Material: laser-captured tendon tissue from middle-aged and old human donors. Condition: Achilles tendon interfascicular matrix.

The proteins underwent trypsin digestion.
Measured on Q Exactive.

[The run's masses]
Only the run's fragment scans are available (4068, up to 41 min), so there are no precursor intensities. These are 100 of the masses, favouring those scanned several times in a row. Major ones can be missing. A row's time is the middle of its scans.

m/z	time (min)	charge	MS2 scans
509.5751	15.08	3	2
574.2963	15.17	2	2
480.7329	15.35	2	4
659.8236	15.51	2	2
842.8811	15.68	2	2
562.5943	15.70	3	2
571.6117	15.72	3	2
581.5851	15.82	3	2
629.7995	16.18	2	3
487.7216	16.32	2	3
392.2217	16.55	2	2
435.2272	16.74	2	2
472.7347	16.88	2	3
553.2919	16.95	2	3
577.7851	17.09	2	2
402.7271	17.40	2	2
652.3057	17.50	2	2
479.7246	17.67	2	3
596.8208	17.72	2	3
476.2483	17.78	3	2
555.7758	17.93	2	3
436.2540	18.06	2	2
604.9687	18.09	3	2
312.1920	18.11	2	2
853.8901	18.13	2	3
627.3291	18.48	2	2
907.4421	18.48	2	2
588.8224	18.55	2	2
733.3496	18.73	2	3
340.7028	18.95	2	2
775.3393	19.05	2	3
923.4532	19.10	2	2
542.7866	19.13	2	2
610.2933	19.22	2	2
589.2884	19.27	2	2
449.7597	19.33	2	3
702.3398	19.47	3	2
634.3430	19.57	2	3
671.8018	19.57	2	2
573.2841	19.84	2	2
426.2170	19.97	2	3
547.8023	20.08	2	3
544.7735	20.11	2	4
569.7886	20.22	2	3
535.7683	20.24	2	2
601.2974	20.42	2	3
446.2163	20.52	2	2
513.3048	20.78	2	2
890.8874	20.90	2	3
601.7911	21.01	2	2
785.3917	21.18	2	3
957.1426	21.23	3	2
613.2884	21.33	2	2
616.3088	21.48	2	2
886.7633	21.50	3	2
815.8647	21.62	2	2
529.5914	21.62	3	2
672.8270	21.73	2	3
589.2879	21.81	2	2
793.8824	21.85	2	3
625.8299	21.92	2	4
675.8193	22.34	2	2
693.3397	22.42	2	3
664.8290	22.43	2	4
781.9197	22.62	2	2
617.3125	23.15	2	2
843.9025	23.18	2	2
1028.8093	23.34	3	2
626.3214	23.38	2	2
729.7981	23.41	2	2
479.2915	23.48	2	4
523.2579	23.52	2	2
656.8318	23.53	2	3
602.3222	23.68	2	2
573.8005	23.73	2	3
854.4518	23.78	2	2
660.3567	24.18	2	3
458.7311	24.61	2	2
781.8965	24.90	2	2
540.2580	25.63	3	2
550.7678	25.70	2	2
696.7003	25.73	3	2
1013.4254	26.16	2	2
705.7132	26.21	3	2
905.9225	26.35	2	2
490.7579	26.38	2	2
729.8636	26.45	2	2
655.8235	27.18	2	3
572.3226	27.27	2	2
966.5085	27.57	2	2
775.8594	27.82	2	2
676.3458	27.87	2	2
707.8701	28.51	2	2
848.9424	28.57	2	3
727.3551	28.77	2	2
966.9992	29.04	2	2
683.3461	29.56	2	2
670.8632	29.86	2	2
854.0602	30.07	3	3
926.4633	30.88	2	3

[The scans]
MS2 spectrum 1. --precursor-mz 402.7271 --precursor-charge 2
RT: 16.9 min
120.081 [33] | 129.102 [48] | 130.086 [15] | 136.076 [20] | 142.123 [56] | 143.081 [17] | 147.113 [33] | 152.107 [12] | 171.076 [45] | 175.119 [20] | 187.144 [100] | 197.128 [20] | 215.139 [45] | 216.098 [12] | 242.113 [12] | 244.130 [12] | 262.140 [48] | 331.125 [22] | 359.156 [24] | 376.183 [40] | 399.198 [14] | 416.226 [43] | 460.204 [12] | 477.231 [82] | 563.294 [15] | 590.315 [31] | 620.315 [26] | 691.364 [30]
Peak annotations: [(147.113, "y1"), (262.140, "y2"), (376.183, "y3"), (477.231, "y4"), (590.315, "y5"), (691.364, "y6"), (215.139, "b2"), (129.102, "y1-H2O"), (130.086, "y1-NH3"), (244.130, "y2-H2O"), (359.156, "y3-NH3"), (460.204, "y4-NH3"), (197.128, "b2-H2O"), (187.144, "a2"), (216.098, "int TN"), (331.125, "int TND")]
Best hit: ITITNDK
Certainty: 99%
Other possibilities: nothing close
Protein: Heat shock 70 kDa protein 1A (HSPA1A, P0DMV8) (or a close relative)

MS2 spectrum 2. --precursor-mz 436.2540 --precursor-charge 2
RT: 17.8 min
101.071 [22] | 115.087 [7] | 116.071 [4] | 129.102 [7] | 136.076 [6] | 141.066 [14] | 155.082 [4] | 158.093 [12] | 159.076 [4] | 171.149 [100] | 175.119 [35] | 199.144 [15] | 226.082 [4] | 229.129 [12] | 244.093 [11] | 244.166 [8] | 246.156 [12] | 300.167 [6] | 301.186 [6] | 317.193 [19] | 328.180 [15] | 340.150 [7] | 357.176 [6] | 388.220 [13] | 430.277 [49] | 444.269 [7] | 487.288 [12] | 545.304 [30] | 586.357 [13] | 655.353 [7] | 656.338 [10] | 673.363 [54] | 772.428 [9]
Peak annotations: [(175.119, "y1"), (246.156, "y2"), (317.193, "y3"), (430.277, "y4"), (545.304, "y5"), (673.363, "y6"), (772.428, "y7"), (199.144, "b2"), (158.093, "y1-NH3"), (229.129, "y2-NH3"), (300.167, "y3-NH3"), (655.353, "y6-H2O"), (656.338, "y6-NH3"), (328.180, "y6-H2O 2+"), (171.149, "a2"), (244.093, "int QD"), (357.176, "int QDL"), (101.071, "imm. Q")]
Best hit: VVQDLAAR
Certainty: 99%
Other possibilities: nothing close
Protein: Laminin subunit beta-2 (LAMB2, P55268)

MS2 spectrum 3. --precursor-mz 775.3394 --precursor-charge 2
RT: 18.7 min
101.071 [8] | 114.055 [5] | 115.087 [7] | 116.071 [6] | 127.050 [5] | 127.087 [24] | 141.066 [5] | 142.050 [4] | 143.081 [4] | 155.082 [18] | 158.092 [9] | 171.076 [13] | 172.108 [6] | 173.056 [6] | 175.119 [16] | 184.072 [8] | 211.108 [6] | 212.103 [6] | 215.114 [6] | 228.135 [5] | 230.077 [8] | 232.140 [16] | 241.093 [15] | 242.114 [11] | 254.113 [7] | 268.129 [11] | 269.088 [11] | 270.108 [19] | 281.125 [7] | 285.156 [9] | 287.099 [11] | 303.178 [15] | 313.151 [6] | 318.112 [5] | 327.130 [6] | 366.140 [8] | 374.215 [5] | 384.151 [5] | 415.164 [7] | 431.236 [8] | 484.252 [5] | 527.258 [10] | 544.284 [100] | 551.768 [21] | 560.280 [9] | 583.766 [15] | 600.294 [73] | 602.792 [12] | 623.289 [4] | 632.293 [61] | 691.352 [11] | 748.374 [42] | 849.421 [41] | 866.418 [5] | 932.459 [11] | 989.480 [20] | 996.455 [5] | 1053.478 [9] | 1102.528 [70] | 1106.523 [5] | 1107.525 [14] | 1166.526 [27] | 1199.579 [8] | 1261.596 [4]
Peak annotations: [(175.119, "y1"), (232.140, "y2"), (303.178, "y3"), (374.215, "y4"), (431.236, "y5"), (544.284, "y6"), (691.352, "y7"), (748.374, "y8"), (849.421, "y9"), (996.455, "y10"), (1053.478, "y11"), (1166.526, "y12"), (583.766, "y12 2+"), (632.293, "y13 2+"), (173.056, "b2"), (230.077, "b3"), (287.099, "b4"), (384.151, "b5"), (158.092, "y1-NH3"), (215.114, "y2-NH3"), (527.258, "y6-NH3"), (932.459, "y10-CH4SO"), (989.480, "y11-CH4SO"), (1102.528, "y12-CH4SO"), (551.768, "y12-CH4SO 2+"), (1199.579, "y13-CH4SO"), (600.294, "y13-CH4SO 2+"), (623.289, "y13-H2O 2+"), (269.088, "b4-H2O"), (366.140, "b5-H2O"), (115.087, "int AA-CO"), (127.087, "int GP-CO"), (143.081, "int AA"), (155.082, "int GP"), (171.076, "int P(+15.99)G"), (211.108, "int PP(+15.99)"), (212.103, "int GGP"), (242.114, "int P(+15.99)GA"), (268.129, "int GPP(+15.99)"), (313.151, "int P(+15.99)GAA"), (318.112, "int P(+15.99)GM(+15.99)"), (327.130, "int DGGP"), (415.164, "int PP(+15.99)GM(+15.99)")]
Best hit: GDGGPP(+15.99)GM(+15.99)TGFP(+15.99)GAAGR
Certainty: 90%
Other possibilities: nothing close
Protein: Collagen alpha-2(I) chain (COL1A2, P08123)

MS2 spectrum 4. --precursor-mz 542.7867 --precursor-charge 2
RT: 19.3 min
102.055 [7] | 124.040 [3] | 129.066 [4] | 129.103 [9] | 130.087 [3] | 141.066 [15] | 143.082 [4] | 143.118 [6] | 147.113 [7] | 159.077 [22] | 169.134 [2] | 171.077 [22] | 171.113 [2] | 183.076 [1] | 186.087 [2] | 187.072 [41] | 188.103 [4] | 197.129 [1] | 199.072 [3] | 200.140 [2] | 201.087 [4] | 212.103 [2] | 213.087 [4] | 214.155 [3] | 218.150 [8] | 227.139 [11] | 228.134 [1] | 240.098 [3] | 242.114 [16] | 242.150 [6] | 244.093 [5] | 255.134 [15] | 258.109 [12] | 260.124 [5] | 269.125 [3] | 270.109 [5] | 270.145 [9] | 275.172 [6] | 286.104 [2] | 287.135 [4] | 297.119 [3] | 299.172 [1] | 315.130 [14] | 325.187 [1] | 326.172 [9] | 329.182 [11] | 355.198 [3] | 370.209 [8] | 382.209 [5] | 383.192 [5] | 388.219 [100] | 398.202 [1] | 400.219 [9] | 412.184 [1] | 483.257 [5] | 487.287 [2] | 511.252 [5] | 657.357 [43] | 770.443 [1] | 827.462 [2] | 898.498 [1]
Peak annotations: [(147.113, "y1"), (218.150, "y2"), (275.172, "y3"), (388.219, "y4"), (487.287, "y5"), (657.357, "y7"), (329.182, "y7 2+"), (770.443, "y8"), (827.462, "y9"), (898.498, "y10"), (187.072, "b2"), (258.109, "b3"), (315.130, "b4"), (129.103, "y1-H2O"), (130.087, "y1-NH3"), (200.140, "y2-H2O"), (370.209, "y4-H2O"), (240.098, "b3-H2O"), (297.119, "b4-H2O"), (159.077, "a2"), (287.135, "a4"), (129.066, "int AG"), (143.082, "int P(+15.99)G-CO"), (143.118, "int GI-CO"), (171.077, "int P(+15.99)G"), (171.113, "int GI"), (183.076, "int EA-H2O"), (201.087, "int EA"), (227.139, "int IP(+15.99)"), (242.114, "int P(+15.99)GA"), (242.150, "int AGI"), (270.145, "int P(+15.99)GV"), (355.198, "int AGIP(+15.99)"), (383.192, "int P(+15.99)GVP(+15.99)"), (511.252, "int P(+15.99)GVP(+15.99)GA"), (102.055, "imm. E")]
Best hit: GEAGIP(+15.99)GVP(+15.99)GAK
Certainty: 75%
Other possibilities: nothing close
Protein: Collagen alpha-1(III) chain (COL3A1, P02461), if the peptide is right

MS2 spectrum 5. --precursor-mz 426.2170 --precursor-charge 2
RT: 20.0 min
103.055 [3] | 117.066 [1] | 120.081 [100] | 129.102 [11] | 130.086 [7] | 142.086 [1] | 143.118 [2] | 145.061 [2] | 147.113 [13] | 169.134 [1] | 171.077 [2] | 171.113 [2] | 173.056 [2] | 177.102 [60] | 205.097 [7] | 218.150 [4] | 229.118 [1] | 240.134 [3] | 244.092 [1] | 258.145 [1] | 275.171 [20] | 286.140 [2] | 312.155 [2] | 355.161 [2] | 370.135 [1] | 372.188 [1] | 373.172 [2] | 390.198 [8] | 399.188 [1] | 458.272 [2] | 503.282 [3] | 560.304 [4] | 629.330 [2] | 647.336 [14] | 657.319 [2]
Peak annotations: [(147.113, "y1"), (218.150, "y2"), (275.171, "y3"), (390.198, "y4"), (503.282, "y5"), (560.304, "y6"), (647.336, "y7"), (205.097, "b2"), (129.102, "y1-H2O"), (130.086, "y1-NH3"), (258.145, "y3-NH3"), (372.188, "y4-H2O"), (373.172, "y4-NH3"), (629.330, "y7-H2O"), (177.102, "a2"), (117.066, "int SG-CO"), (143.118, "int GL-CO"), (145.061, "int SG"), (171.113, "int GL"), (173.056, "int DG"), (229.118, "int LD"), (244.092, "int DGA"), (286.140, "int GLD"), (120.081, "imm. F")]
Best hit: GFSGLDGAK
Certainty: 50%
Other possibilities: GFSGIDGAK (50%)
Leucine and isoleucine cannot be told apart here.
Protein: Collagen alpha-1(I) chain (COL1A1, P02452)

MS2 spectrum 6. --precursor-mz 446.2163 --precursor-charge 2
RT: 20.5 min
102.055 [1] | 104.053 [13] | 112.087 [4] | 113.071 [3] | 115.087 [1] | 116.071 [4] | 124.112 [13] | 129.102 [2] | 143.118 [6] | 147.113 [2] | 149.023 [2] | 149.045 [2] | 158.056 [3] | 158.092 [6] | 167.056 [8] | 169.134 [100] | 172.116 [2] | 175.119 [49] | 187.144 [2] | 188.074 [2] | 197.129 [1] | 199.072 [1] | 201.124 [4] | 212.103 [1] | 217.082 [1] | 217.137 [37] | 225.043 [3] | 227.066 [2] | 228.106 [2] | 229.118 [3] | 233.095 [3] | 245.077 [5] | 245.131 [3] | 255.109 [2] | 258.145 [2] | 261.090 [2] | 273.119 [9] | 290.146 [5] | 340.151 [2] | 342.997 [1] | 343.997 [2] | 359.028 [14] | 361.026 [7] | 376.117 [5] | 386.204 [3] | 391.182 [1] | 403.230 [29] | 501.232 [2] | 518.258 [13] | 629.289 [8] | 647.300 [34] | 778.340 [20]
Peak annotations: [(175.119, "y1"), (290.146, "y2"), (403.230, "y3"), (518.258, "y4"), (647.300, "y5"), (778.340, "y6"), (245.131, "b2"), (158.092, "y1-NH3"), (273.119, "y2-NH3"), (386.204, "y3-NH3"), (501.232, "y4-NH3"), (629.289, "y5-H2O"), (217.137, "a2"), (201.124, "int DL-CO"), (217.082, "int ED-CO"), (227.066, "int ED-H2O"), (229.118, "int DL"), (233.095, "int ME-CO"), (245.077, "int ED"), (261.090, "int ME"), (376.117, "int MED"), (102.055, "imm. E"), (104.053, "imm. M"), (112.087, "imm. R-NH3")]
Best hit: LMEDLDR
Certainty: 99%
Other possibilities: nothing close
Protein: Protein S100-A6 (S100A6, P06703)

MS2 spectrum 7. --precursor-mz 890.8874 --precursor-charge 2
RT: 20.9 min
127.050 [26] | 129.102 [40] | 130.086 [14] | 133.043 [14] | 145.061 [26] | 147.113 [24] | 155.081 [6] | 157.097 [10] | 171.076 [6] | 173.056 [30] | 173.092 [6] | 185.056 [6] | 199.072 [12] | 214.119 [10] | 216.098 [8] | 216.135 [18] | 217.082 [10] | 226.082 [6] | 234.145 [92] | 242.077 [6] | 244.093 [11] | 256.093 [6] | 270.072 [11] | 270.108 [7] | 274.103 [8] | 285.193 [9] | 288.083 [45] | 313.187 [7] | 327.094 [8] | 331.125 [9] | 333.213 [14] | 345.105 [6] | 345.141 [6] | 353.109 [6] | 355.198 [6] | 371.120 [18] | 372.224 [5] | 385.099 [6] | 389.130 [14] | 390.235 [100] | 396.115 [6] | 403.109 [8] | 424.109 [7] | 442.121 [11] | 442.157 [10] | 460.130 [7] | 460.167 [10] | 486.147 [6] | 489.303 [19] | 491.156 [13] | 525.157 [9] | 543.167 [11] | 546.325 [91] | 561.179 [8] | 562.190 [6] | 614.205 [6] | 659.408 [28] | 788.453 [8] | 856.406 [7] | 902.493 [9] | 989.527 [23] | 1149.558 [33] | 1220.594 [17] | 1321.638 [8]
Peak annotations: [(147.113, "y1"), (234.145, "y2"), (333.213, "y3"), (390.235, "y4"), (489.303, "y5"), (546.325, "y6"), (659.408, "y7"), (788.453, "y8"), (902.493, "y9"), (989.527, "y10"), (1149.558, "y11"), (1220.594, "y12"), (1321.638, "y13"), (173.056, "b2"), (288.083, "b3"), (345.105, "b4"), (460.130, "b5"), (561.179, "b6"), (129.102, "y1-H2O"), (130.086, "y1-NH3"), (216.135, "y2-H2O"), (372.224, "y4-H2O"), (270.072, "b3-H2O"), (327.094, "b4-H2O"), (442.121, "b5-H2O"), (543.167, "b6-H2O"), (614.205, "b7-H2O"), (145.061, "a2"), (155.081, "int TA-H2O"), (157.097, "int GV"), (173.092, "int TA"), (199.072, "int DT-H2O"), (214.119, "int GVG"), (216.098, "int NE-CO"), (217.082, "int DT"), (226.082, "int NE-H2O"), (244.093, "int NE"), (256.093, "int GDT-H2O"), (274.103, "int GDT"), (313.187, "int GVGV"), (331.125, "int SNE"), (345.141, "int GDTA"), (389.130, "int N(+0.98)GDT"), (403.109, "int DN(+0.98)GD"), (491.156, "int C(+57.02)SNE"), (133.043, "imm. C(cam)")]
Best hit: GDN(+0.98)GDTAC(+57.02)SNEIGVGVSK
Certainty: 99%
Other possibilities: nothing close
Protein: Fibrillin-1 (FBN1, P35555)

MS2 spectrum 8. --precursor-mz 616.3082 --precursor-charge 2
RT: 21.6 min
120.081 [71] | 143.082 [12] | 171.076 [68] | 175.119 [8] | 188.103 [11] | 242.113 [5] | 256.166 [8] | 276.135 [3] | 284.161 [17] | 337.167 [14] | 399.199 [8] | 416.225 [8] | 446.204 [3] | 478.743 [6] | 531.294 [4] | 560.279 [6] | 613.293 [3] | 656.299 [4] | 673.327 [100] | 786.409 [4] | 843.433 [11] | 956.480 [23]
Peak annotations: [(175.119, "y1"), (416.225, "y4"), (560.279, "y6"), (673.327, "y7"), (337.167, "y7 2+"), (786.409, "y8"), (843.433, "y9"), (956.480, "y10"), (478.743, "y10 2+"), (276.135, "b3"), (446.204, "b5"), (399.199, "y4-NH3"), (656.299, "y7-NH3"), (143.082, "int P(+15.99)G-CO"), (171.076, "int P(+15.99)G"), (242.113, "int P(+15.99)GA"), (284.161, "int P(+15.99)GL"), (120.081, "imm. F")]
Best hit: AGFP(+15.99)GLP(+15.99)GSP(+15.99)GAR
Certainty: 75%
Other possibilities: nothing close
Protein: Collagen alpha-2(IV) chain (COL4A2, P08572), if the peptide is right

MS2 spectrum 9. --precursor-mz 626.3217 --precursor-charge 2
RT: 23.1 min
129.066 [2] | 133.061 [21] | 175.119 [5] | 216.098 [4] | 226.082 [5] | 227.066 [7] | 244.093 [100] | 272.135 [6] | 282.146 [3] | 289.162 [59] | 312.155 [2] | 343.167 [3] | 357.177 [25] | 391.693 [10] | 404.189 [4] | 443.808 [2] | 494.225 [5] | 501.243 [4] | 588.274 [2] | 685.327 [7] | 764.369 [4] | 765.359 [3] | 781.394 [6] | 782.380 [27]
Peak annotations: [(175.119, "y1"), (289.162, "y2"), (404.189, "y3"), (501.243, "y4"), (588.274, "y5"), (685.327, "y6"), (343.167, "y6 2+"), (782.380, "y7"), (391.693, "y7 2+"), (244.093, "b2"), (357.177, "b3"), (272.135, "y2-NH3"), (764.369, "y7-H2O"), (765.359, "y7-NH3"), (226.082, "b2-H2O"), (227.066, "b2-NH3"), (216.098, "a2"), (282.146, "int PPS"), (494.225, "int PPSPN(+0.98)")]
Best hit: DQLLPPSPN(+0.98)NR
Certainty: 98%
Other possibilities: nothing close
Protein: Collagen alpha-1(VI) chain (COL6A1, P12109)

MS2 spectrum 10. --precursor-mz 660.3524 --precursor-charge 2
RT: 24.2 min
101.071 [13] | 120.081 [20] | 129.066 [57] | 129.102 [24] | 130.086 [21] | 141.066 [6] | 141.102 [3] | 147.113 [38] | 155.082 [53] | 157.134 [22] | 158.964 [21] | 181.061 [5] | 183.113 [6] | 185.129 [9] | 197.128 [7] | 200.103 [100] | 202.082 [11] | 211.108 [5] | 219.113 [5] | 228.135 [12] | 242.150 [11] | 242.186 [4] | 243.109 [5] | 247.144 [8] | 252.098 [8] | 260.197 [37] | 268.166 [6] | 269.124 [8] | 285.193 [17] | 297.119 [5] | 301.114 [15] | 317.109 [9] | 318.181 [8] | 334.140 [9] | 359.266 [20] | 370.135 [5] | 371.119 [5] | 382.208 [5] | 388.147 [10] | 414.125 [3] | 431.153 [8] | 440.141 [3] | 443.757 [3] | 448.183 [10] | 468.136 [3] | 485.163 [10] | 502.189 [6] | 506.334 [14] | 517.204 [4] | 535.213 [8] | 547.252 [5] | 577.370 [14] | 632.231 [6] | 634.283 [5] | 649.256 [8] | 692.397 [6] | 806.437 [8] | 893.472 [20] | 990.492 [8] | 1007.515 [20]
Peak annotations: [(147.113, "y1"), (260.197, "y2"), (359.266, "y3"), (506.334, "y4"), (577.370, "y5"), (692.397, "y6"), (806.437, "y7"), (893.472, "y8"), (1007.515, "y9"), (129.066, "b2"), (200.103, "b3"), (129.102, "y1-H2O"), (130.086, "y1-NH3"), (242.186, "y2-H2O"), (990.492, "y9-NH3"), (101.071, "a2"), (157.134, "int AL-CO"), (185.129, "int AL"), (202.082, "int NS"), (219.113, "int AF"), (228.135, "int LN"), (242.150, "int GAL"), (247.144, "int FV"), (301.114, "int NDA"), (317.109, "int SND"), (318.181, "int AFV"), (334.140, "int DAF"), (388.147, "int SNDA"), (431.153, "int NSND"), (448.183, "int NDAF"), (120.081, "imm. F")]
Best hit: AGALNSNDAFVLK
Certainty: 99%
Other possibilities: nothing close
Protein: Gelsolin (GSN, P06396)

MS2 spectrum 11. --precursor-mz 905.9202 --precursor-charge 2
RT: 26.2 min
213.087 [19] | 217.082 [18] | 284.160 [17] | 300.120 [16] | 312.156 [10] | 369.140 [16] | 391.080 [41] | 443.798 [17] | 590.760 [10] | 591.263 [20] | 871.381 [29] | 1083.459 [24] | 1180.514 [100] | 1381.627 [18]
Peak annotations: [(871.381, "y6"), (1083.459, "y8"), (1180.514, "y9"), (590.760, "y9 2+"), (312.156, "b3-H2O"), (213.087, "int PD"), (217.082, "int SE")]
Best hit: ISETSLPPDMYEC(+57.02)LR
Certainty: 60%
Other possibilities: nothing close
Protein: Lumican (LUM, P51884), if the peptide is right

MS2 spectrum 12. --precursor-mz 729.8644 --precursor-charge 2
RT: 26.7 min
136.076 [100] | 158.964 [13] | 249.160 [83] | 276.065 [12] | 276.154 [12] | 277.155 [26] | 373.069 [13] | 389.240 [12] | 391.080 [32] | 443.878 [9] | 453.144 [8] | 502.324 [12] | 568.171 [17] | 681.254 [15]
Peak annotations: [(276.154, "y2"), (389.240, "y3"), (502.324, "y4"), (277.155, "b2"), (249.160, "a2"), (276.065, "int DC(+57.02)"), (453.144, "int C(+57.02)YE"), (568.171, "int DC(+57.02)YE"), (136.076, "imm. Y")]
Best hit: IYIDC(+57.02)YEIIEK
Certainty: 90%
Other possibilities: nothing close
Protein: Collagen alpha-1(XII) chain (COL12A1, Q99715)

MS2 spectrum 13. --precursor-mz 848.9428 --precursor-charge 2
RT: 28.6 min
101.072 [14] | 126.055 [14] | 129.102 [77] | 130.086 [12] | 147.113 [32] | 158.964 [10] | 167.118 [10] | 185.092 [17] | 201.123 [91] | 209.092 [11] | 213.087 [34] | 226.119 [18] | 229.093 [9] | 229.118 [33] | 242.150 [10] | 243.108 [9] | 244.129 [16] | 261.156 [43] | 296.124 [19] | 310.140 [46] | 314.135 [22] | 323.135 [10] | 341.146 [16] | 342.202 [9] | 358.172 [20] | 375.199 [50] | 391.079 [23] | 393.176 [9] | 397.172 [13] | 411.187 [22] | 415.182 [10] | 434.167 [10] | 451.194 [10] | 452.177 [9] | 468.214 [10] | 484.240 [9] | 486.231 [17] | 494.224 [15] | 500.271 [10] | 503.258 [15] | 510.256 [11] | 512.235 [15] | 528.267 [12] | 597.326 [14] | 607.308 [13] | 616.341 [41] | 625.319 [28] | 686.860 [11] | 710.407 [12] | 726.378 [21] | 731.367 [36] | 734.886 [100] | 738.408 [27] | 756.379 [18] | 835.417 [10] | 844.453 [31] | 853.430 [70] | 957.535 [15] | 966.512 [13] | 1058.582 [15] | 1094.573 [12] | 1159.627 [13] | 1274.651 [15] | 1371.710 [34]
Peak annotations: [(147.113, "y1"), (261.156, "y2"), (375.199, "y3"), (503.258, "y4"), (616.341, "y5"), (731.367, "y6"), (844.453, "y7"), (957.535, "y8"), (1058.582, "y9"), (1159.627, "y10"), (1274.651, "y11"), (1371.710, "y12"), (734.886, "y13 2+"), (229.118, "b2"), (853.430, "b8"), (966.512, "b9"), (129.102, "y1-H2O"), (130.086, "y1-NH3"), (244.129, "y2-NH3"), (358.172, "y3-NH3"), (486.231, "y4-NH3"), (726.378, "y13-NH3 2+"), (835.417, "b8-H2O"), (201.123, "a2"), (185.092, "int PD-CO"), (213.087, "int PD"), (229.093, "int NN"), (242.150, "int LQ"), (243.108, "int QN"), (296.124, "int PDT-H2O"), (310.140, "int PPD"), (314.135, "int PDT"), (342.202, "int LLD"), (411.187, "int PPDT"), (415.182, "int PDTT"), (512.235, "int PPDTT"), (528.267, "int PDTTL"), (625.319, "int PPDTTL"), (101.072, "imm. Q")]
Best hit: DLPPDTTLLDLQNNK
Certainty: 99%
Other possibilities: nothing close
Protein: Decorin (DCN, P07585)

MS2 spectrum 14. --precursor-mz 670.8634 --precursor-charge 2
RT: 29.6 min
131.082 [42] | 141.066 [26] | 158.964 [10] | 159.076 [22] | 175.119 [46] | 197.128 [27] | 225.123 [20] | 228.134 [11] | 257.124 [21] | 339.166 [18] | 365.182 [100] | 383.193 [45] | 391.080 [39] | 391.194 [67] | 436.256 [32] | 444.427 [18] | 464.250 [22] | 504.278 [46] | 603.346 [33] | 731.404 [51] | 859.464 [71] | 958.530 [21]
Peak annotations: [(175.119, "y1"), (391.194, "y3"), (504.278, "y4"), (603.346, "y5"), (731.404, "y6"), (859.464, "y7"), (958.530, "y8"), (225.123, "b2"), (383.193, "b4"), (365.182, "b4-H2O"), (464.250, "b5-H2O"), (197.128, "a2"), (131.082, "int GT-CO"), (141.066, "int GT-H2O"), (159.076, "int GT"), (228.134, "int VQ"), (257.124, "int QQ")]
Best hit: (-17.03)-QLGTVQQVISER
Certainty: 99%
Other possibilities: nothing close
Protein: Collagen alpha-3(VI) chain (COL6A3, P12111)

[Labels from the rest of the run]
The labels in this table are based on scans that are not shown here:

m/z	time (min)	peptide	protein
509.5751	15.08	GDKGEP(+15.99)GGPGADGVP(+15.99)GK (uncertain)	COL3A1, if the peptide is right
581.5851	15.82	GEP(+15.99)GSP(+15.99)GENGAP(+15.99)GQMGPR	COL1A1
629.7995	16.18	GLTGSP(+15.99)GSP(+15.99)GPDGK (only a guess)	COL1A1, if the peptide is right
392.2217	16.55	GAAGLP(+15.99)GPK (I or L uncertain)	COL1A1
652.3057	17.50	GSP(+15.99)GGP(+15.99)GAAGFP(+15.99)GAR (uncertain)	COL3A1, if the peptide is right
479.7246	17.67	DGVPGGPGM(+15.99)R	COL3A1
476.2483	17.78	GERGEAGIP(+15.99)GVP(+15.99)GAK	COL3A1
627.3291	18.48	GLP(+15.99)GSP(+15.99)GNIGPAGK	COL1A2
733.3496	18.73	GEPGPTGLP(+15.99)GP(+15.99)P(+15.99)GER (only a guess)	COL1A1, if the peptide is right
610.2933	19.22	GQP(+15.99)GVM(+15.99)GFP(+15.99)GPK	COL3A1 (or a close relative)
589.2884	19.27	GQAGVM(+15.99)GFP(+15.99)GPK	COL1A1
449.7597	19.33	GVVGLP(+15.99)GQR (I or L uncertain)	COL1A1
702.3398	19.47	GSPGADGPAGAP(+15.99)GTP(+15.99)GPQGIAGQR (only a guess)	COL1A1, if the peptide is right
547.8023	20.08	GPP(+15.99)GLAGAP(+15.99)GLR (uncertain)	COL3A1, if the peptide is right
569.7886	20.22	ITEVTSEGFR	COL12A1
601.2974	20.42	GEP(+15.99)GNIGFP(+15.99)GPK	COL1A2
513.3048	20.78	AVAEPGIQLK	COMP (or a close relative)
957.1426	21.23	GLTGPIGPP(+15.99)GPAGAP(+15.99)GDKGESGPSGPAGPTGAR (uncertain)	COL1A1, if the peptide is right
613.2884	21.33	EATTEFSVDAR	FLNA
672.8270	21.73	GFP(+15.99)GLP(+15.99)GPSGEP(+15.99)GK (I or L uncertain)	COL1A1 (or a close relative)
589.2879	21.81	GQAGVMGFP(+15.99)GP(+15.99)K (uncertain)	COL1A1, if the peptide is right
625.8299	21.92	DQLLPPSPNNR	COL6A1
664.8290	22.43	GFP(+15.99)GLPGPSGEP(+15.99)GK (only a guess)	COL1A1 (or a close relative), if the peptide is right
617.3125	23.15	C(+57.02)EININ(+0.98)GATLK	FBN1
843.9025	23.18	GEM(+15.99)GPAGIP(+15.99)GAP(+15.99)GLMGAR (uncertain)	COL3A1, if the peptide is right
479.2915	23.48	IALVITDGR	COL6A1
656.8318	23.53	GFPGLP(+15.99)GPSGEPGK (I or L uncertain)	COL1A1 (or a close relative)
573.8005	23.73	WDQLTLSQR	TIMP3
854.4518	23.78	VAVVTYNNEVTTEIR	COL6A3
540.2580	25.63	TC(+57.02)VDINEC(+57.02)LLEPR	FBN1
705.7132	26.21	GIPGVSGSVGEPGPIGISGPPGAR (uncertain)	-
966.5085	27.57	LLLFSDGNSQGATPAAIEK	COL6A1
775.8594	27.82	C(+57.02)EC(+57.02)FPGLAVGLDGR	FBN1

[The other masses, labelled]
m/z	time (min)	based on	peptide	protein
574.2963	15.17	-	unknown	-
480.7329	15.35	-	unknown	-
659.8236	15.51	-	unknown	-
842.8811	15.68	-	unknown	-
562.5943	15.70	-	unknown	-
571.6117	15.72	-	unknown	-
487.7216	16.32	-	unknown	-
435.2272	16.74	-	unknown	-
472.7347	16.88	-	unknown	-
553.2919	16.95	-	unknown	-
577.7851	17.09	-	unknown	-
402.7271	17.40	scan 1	ITITNDK	HSPA1A (or a close relative)
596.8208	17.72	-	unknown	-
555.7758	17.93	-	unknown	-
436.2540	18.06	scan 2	VVQDLAAR	LAMB2
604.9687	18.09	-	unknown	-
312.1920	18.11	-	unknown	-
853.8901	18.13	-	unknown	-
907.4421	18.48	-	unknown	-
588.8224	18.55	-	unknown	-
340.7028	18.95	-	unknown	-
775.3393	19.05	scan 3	GDGGPP(+15.99)GM(+15.99)TGFP(+15.99)GAAGR	COL1A2
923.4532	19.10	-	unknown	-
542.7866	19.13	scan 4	GEAGIP(+15.99)GVP(+15.99)GAK (uncertain)	COL3A1, if the peptide is right
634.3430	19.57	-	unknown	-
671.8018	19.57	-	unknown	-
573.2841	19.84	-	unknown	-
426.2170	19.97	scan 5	GFSGLDGAK (I or L uncertain)	COL1A1
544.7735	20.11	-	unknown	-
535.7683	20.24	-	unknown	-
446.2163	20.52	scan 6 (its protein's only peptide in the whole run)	LMEDLDR	S100A6 (rests on one peptide)
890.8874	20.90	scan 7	GDN(+0.98)GDTAC(+57.02)SNEIGVGVSK	FBN1
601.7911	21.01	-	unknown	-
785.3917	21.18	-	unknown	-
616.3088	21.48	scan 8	AGFP(+15.99)GLP(+15.99)GSP(+15.99)GAR (uncertain)	COL4A2, if the peptide is right
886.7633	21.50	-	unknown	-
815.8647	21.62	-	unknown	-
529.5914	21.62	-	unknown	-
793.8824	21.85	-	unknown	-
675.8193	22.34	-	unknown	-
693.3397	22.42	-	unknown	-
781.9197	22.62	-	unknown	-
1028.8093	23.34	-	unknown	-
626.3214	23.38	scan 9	DQLLPPSPN(+0.98)NR	COL6A1
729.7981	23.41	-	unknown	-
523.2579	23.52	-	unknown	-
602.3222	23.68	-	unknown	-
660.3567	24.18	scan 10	AGALNSNDAFVLK	GSN
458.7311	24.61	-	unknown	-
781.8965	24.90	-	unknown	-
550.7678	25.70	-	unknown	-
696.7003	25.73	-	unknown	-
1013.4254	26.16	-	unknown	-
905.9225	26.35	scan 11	ISETSLPPDMYEC(+57.02)LR (uncertain)	LUM, if the peptide is right
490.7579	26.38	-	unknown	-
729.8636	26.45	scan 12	IYIDC(+57.02)YEIIEK	COL12A1
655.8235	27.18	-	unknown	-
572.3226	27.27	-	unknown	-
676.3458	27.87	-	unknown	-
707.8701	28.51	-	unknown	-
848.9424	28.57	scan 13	DLPPDTTLLDLQNNK	DCN
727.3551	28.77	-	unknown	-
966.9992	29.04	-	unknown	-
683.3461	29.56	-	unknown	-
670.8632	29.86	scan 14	(-17.03)-QLGTVQQVISER	COL6A3
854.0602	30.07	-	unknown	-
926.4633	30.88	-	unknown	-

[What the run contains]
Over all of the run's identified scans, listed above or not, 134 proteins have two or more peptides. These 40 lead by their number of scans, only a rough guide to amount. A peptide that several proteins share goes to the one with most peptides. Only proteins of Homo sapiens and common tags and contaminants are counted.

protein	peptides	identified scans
Collagen alpha-3(VI) chain (COL6A3, P12111)	84	102
Collagen alpha-1(I) chain (COL1A1, P02452)	33	77
Fibrillin-1 (FBN1, P35555)	53	74
Collagen alpha-2(I) chain (COL1A2, P08123)	32	57
Collagen alpha-1(III) chain (COL3A1, P02461)	26	48
Vimentin (VIM, P08670)	30	38
Filamin-A (FLNA, P21333)	32	32
Collagen alpha-1(VI) chain (COL6A1, P12109)	19	31
Prelamin-A/C (LMNA, P02545)	26	28
Basement membrane-specific heparan sulfate proteoglycan core protein (HSPG2, P98160)	24	25
Collagen alpha-2(VI) chain (COL6A2, P12110)	20	25
Collagen alpha-1(XIV) chain (COL14A1, Q05707)	22	24
Periostin (POSTN, Q15063)	19	23
Decorin (DCN, P07585)	14	22
Neuroblast differentiation-associated protein AHNAK (AHNAK, Q09666)	20	20
Albumin (ALB, P02768)	19	20
Actin, cytoplasmic 2 (ACTG1, P63261) (or a close relative)	13	18
Collagen alpha-1(XII) chain (COL12A1, Q99715)	17	17
Keratin, type II cytoskeletal 1 (KRT1, P04264), a common contaminant	16	16
Myosin-9 (MYH9, P35579)	13	14
Isoform 2 of Tropomyosin beta chain (TPM2, P07951-2) (or a close relative)	13	14
Annexin A2 (ANXA2, P07355)	12	14
Vinculin (VCL, P18206)	13	13
Stromelysin-1 (MMP3, P08254)	11	13
Laminin subunit beta-2 (LAMB2, P55268)	12	12
Fibronectin (FN1, P02751)	12	12
Keratin, type I cytoskeletal 10 (KRT10, P13645), a common contaminant	11	11
Lumican (LUM, P51884)	7	10
Prolargin (PRELP, P51888)	7	10
Gelsolin (GSN, P06396)	9	9
Laminin subunit gamma-1 (LAMC1, P11047)	9	9
Collagen alpha-2(IV) chain (COL4A2, P08572)	8	9
Immunoglobulin heavy constant alpha 1 (IGHA1, P01876)	8	9
Fibulin-2 (FBLN2, P98095)	8	8
Laminin subunit alpha-5 (LAMA5, O15230)	7	8
Fibulin-1 (FBLN1, P23142)	7	7
Keratin, type I cytoskeletal 9 (KRT9, P35527), a common contaminant	7	7
Myosin-11 (MYH11, P35749)	7	7
Metalloproteinase inhibitor 3 (TIMP3, P35625)	5	7
Fibromodulin (FMOD, Q06828)	5	7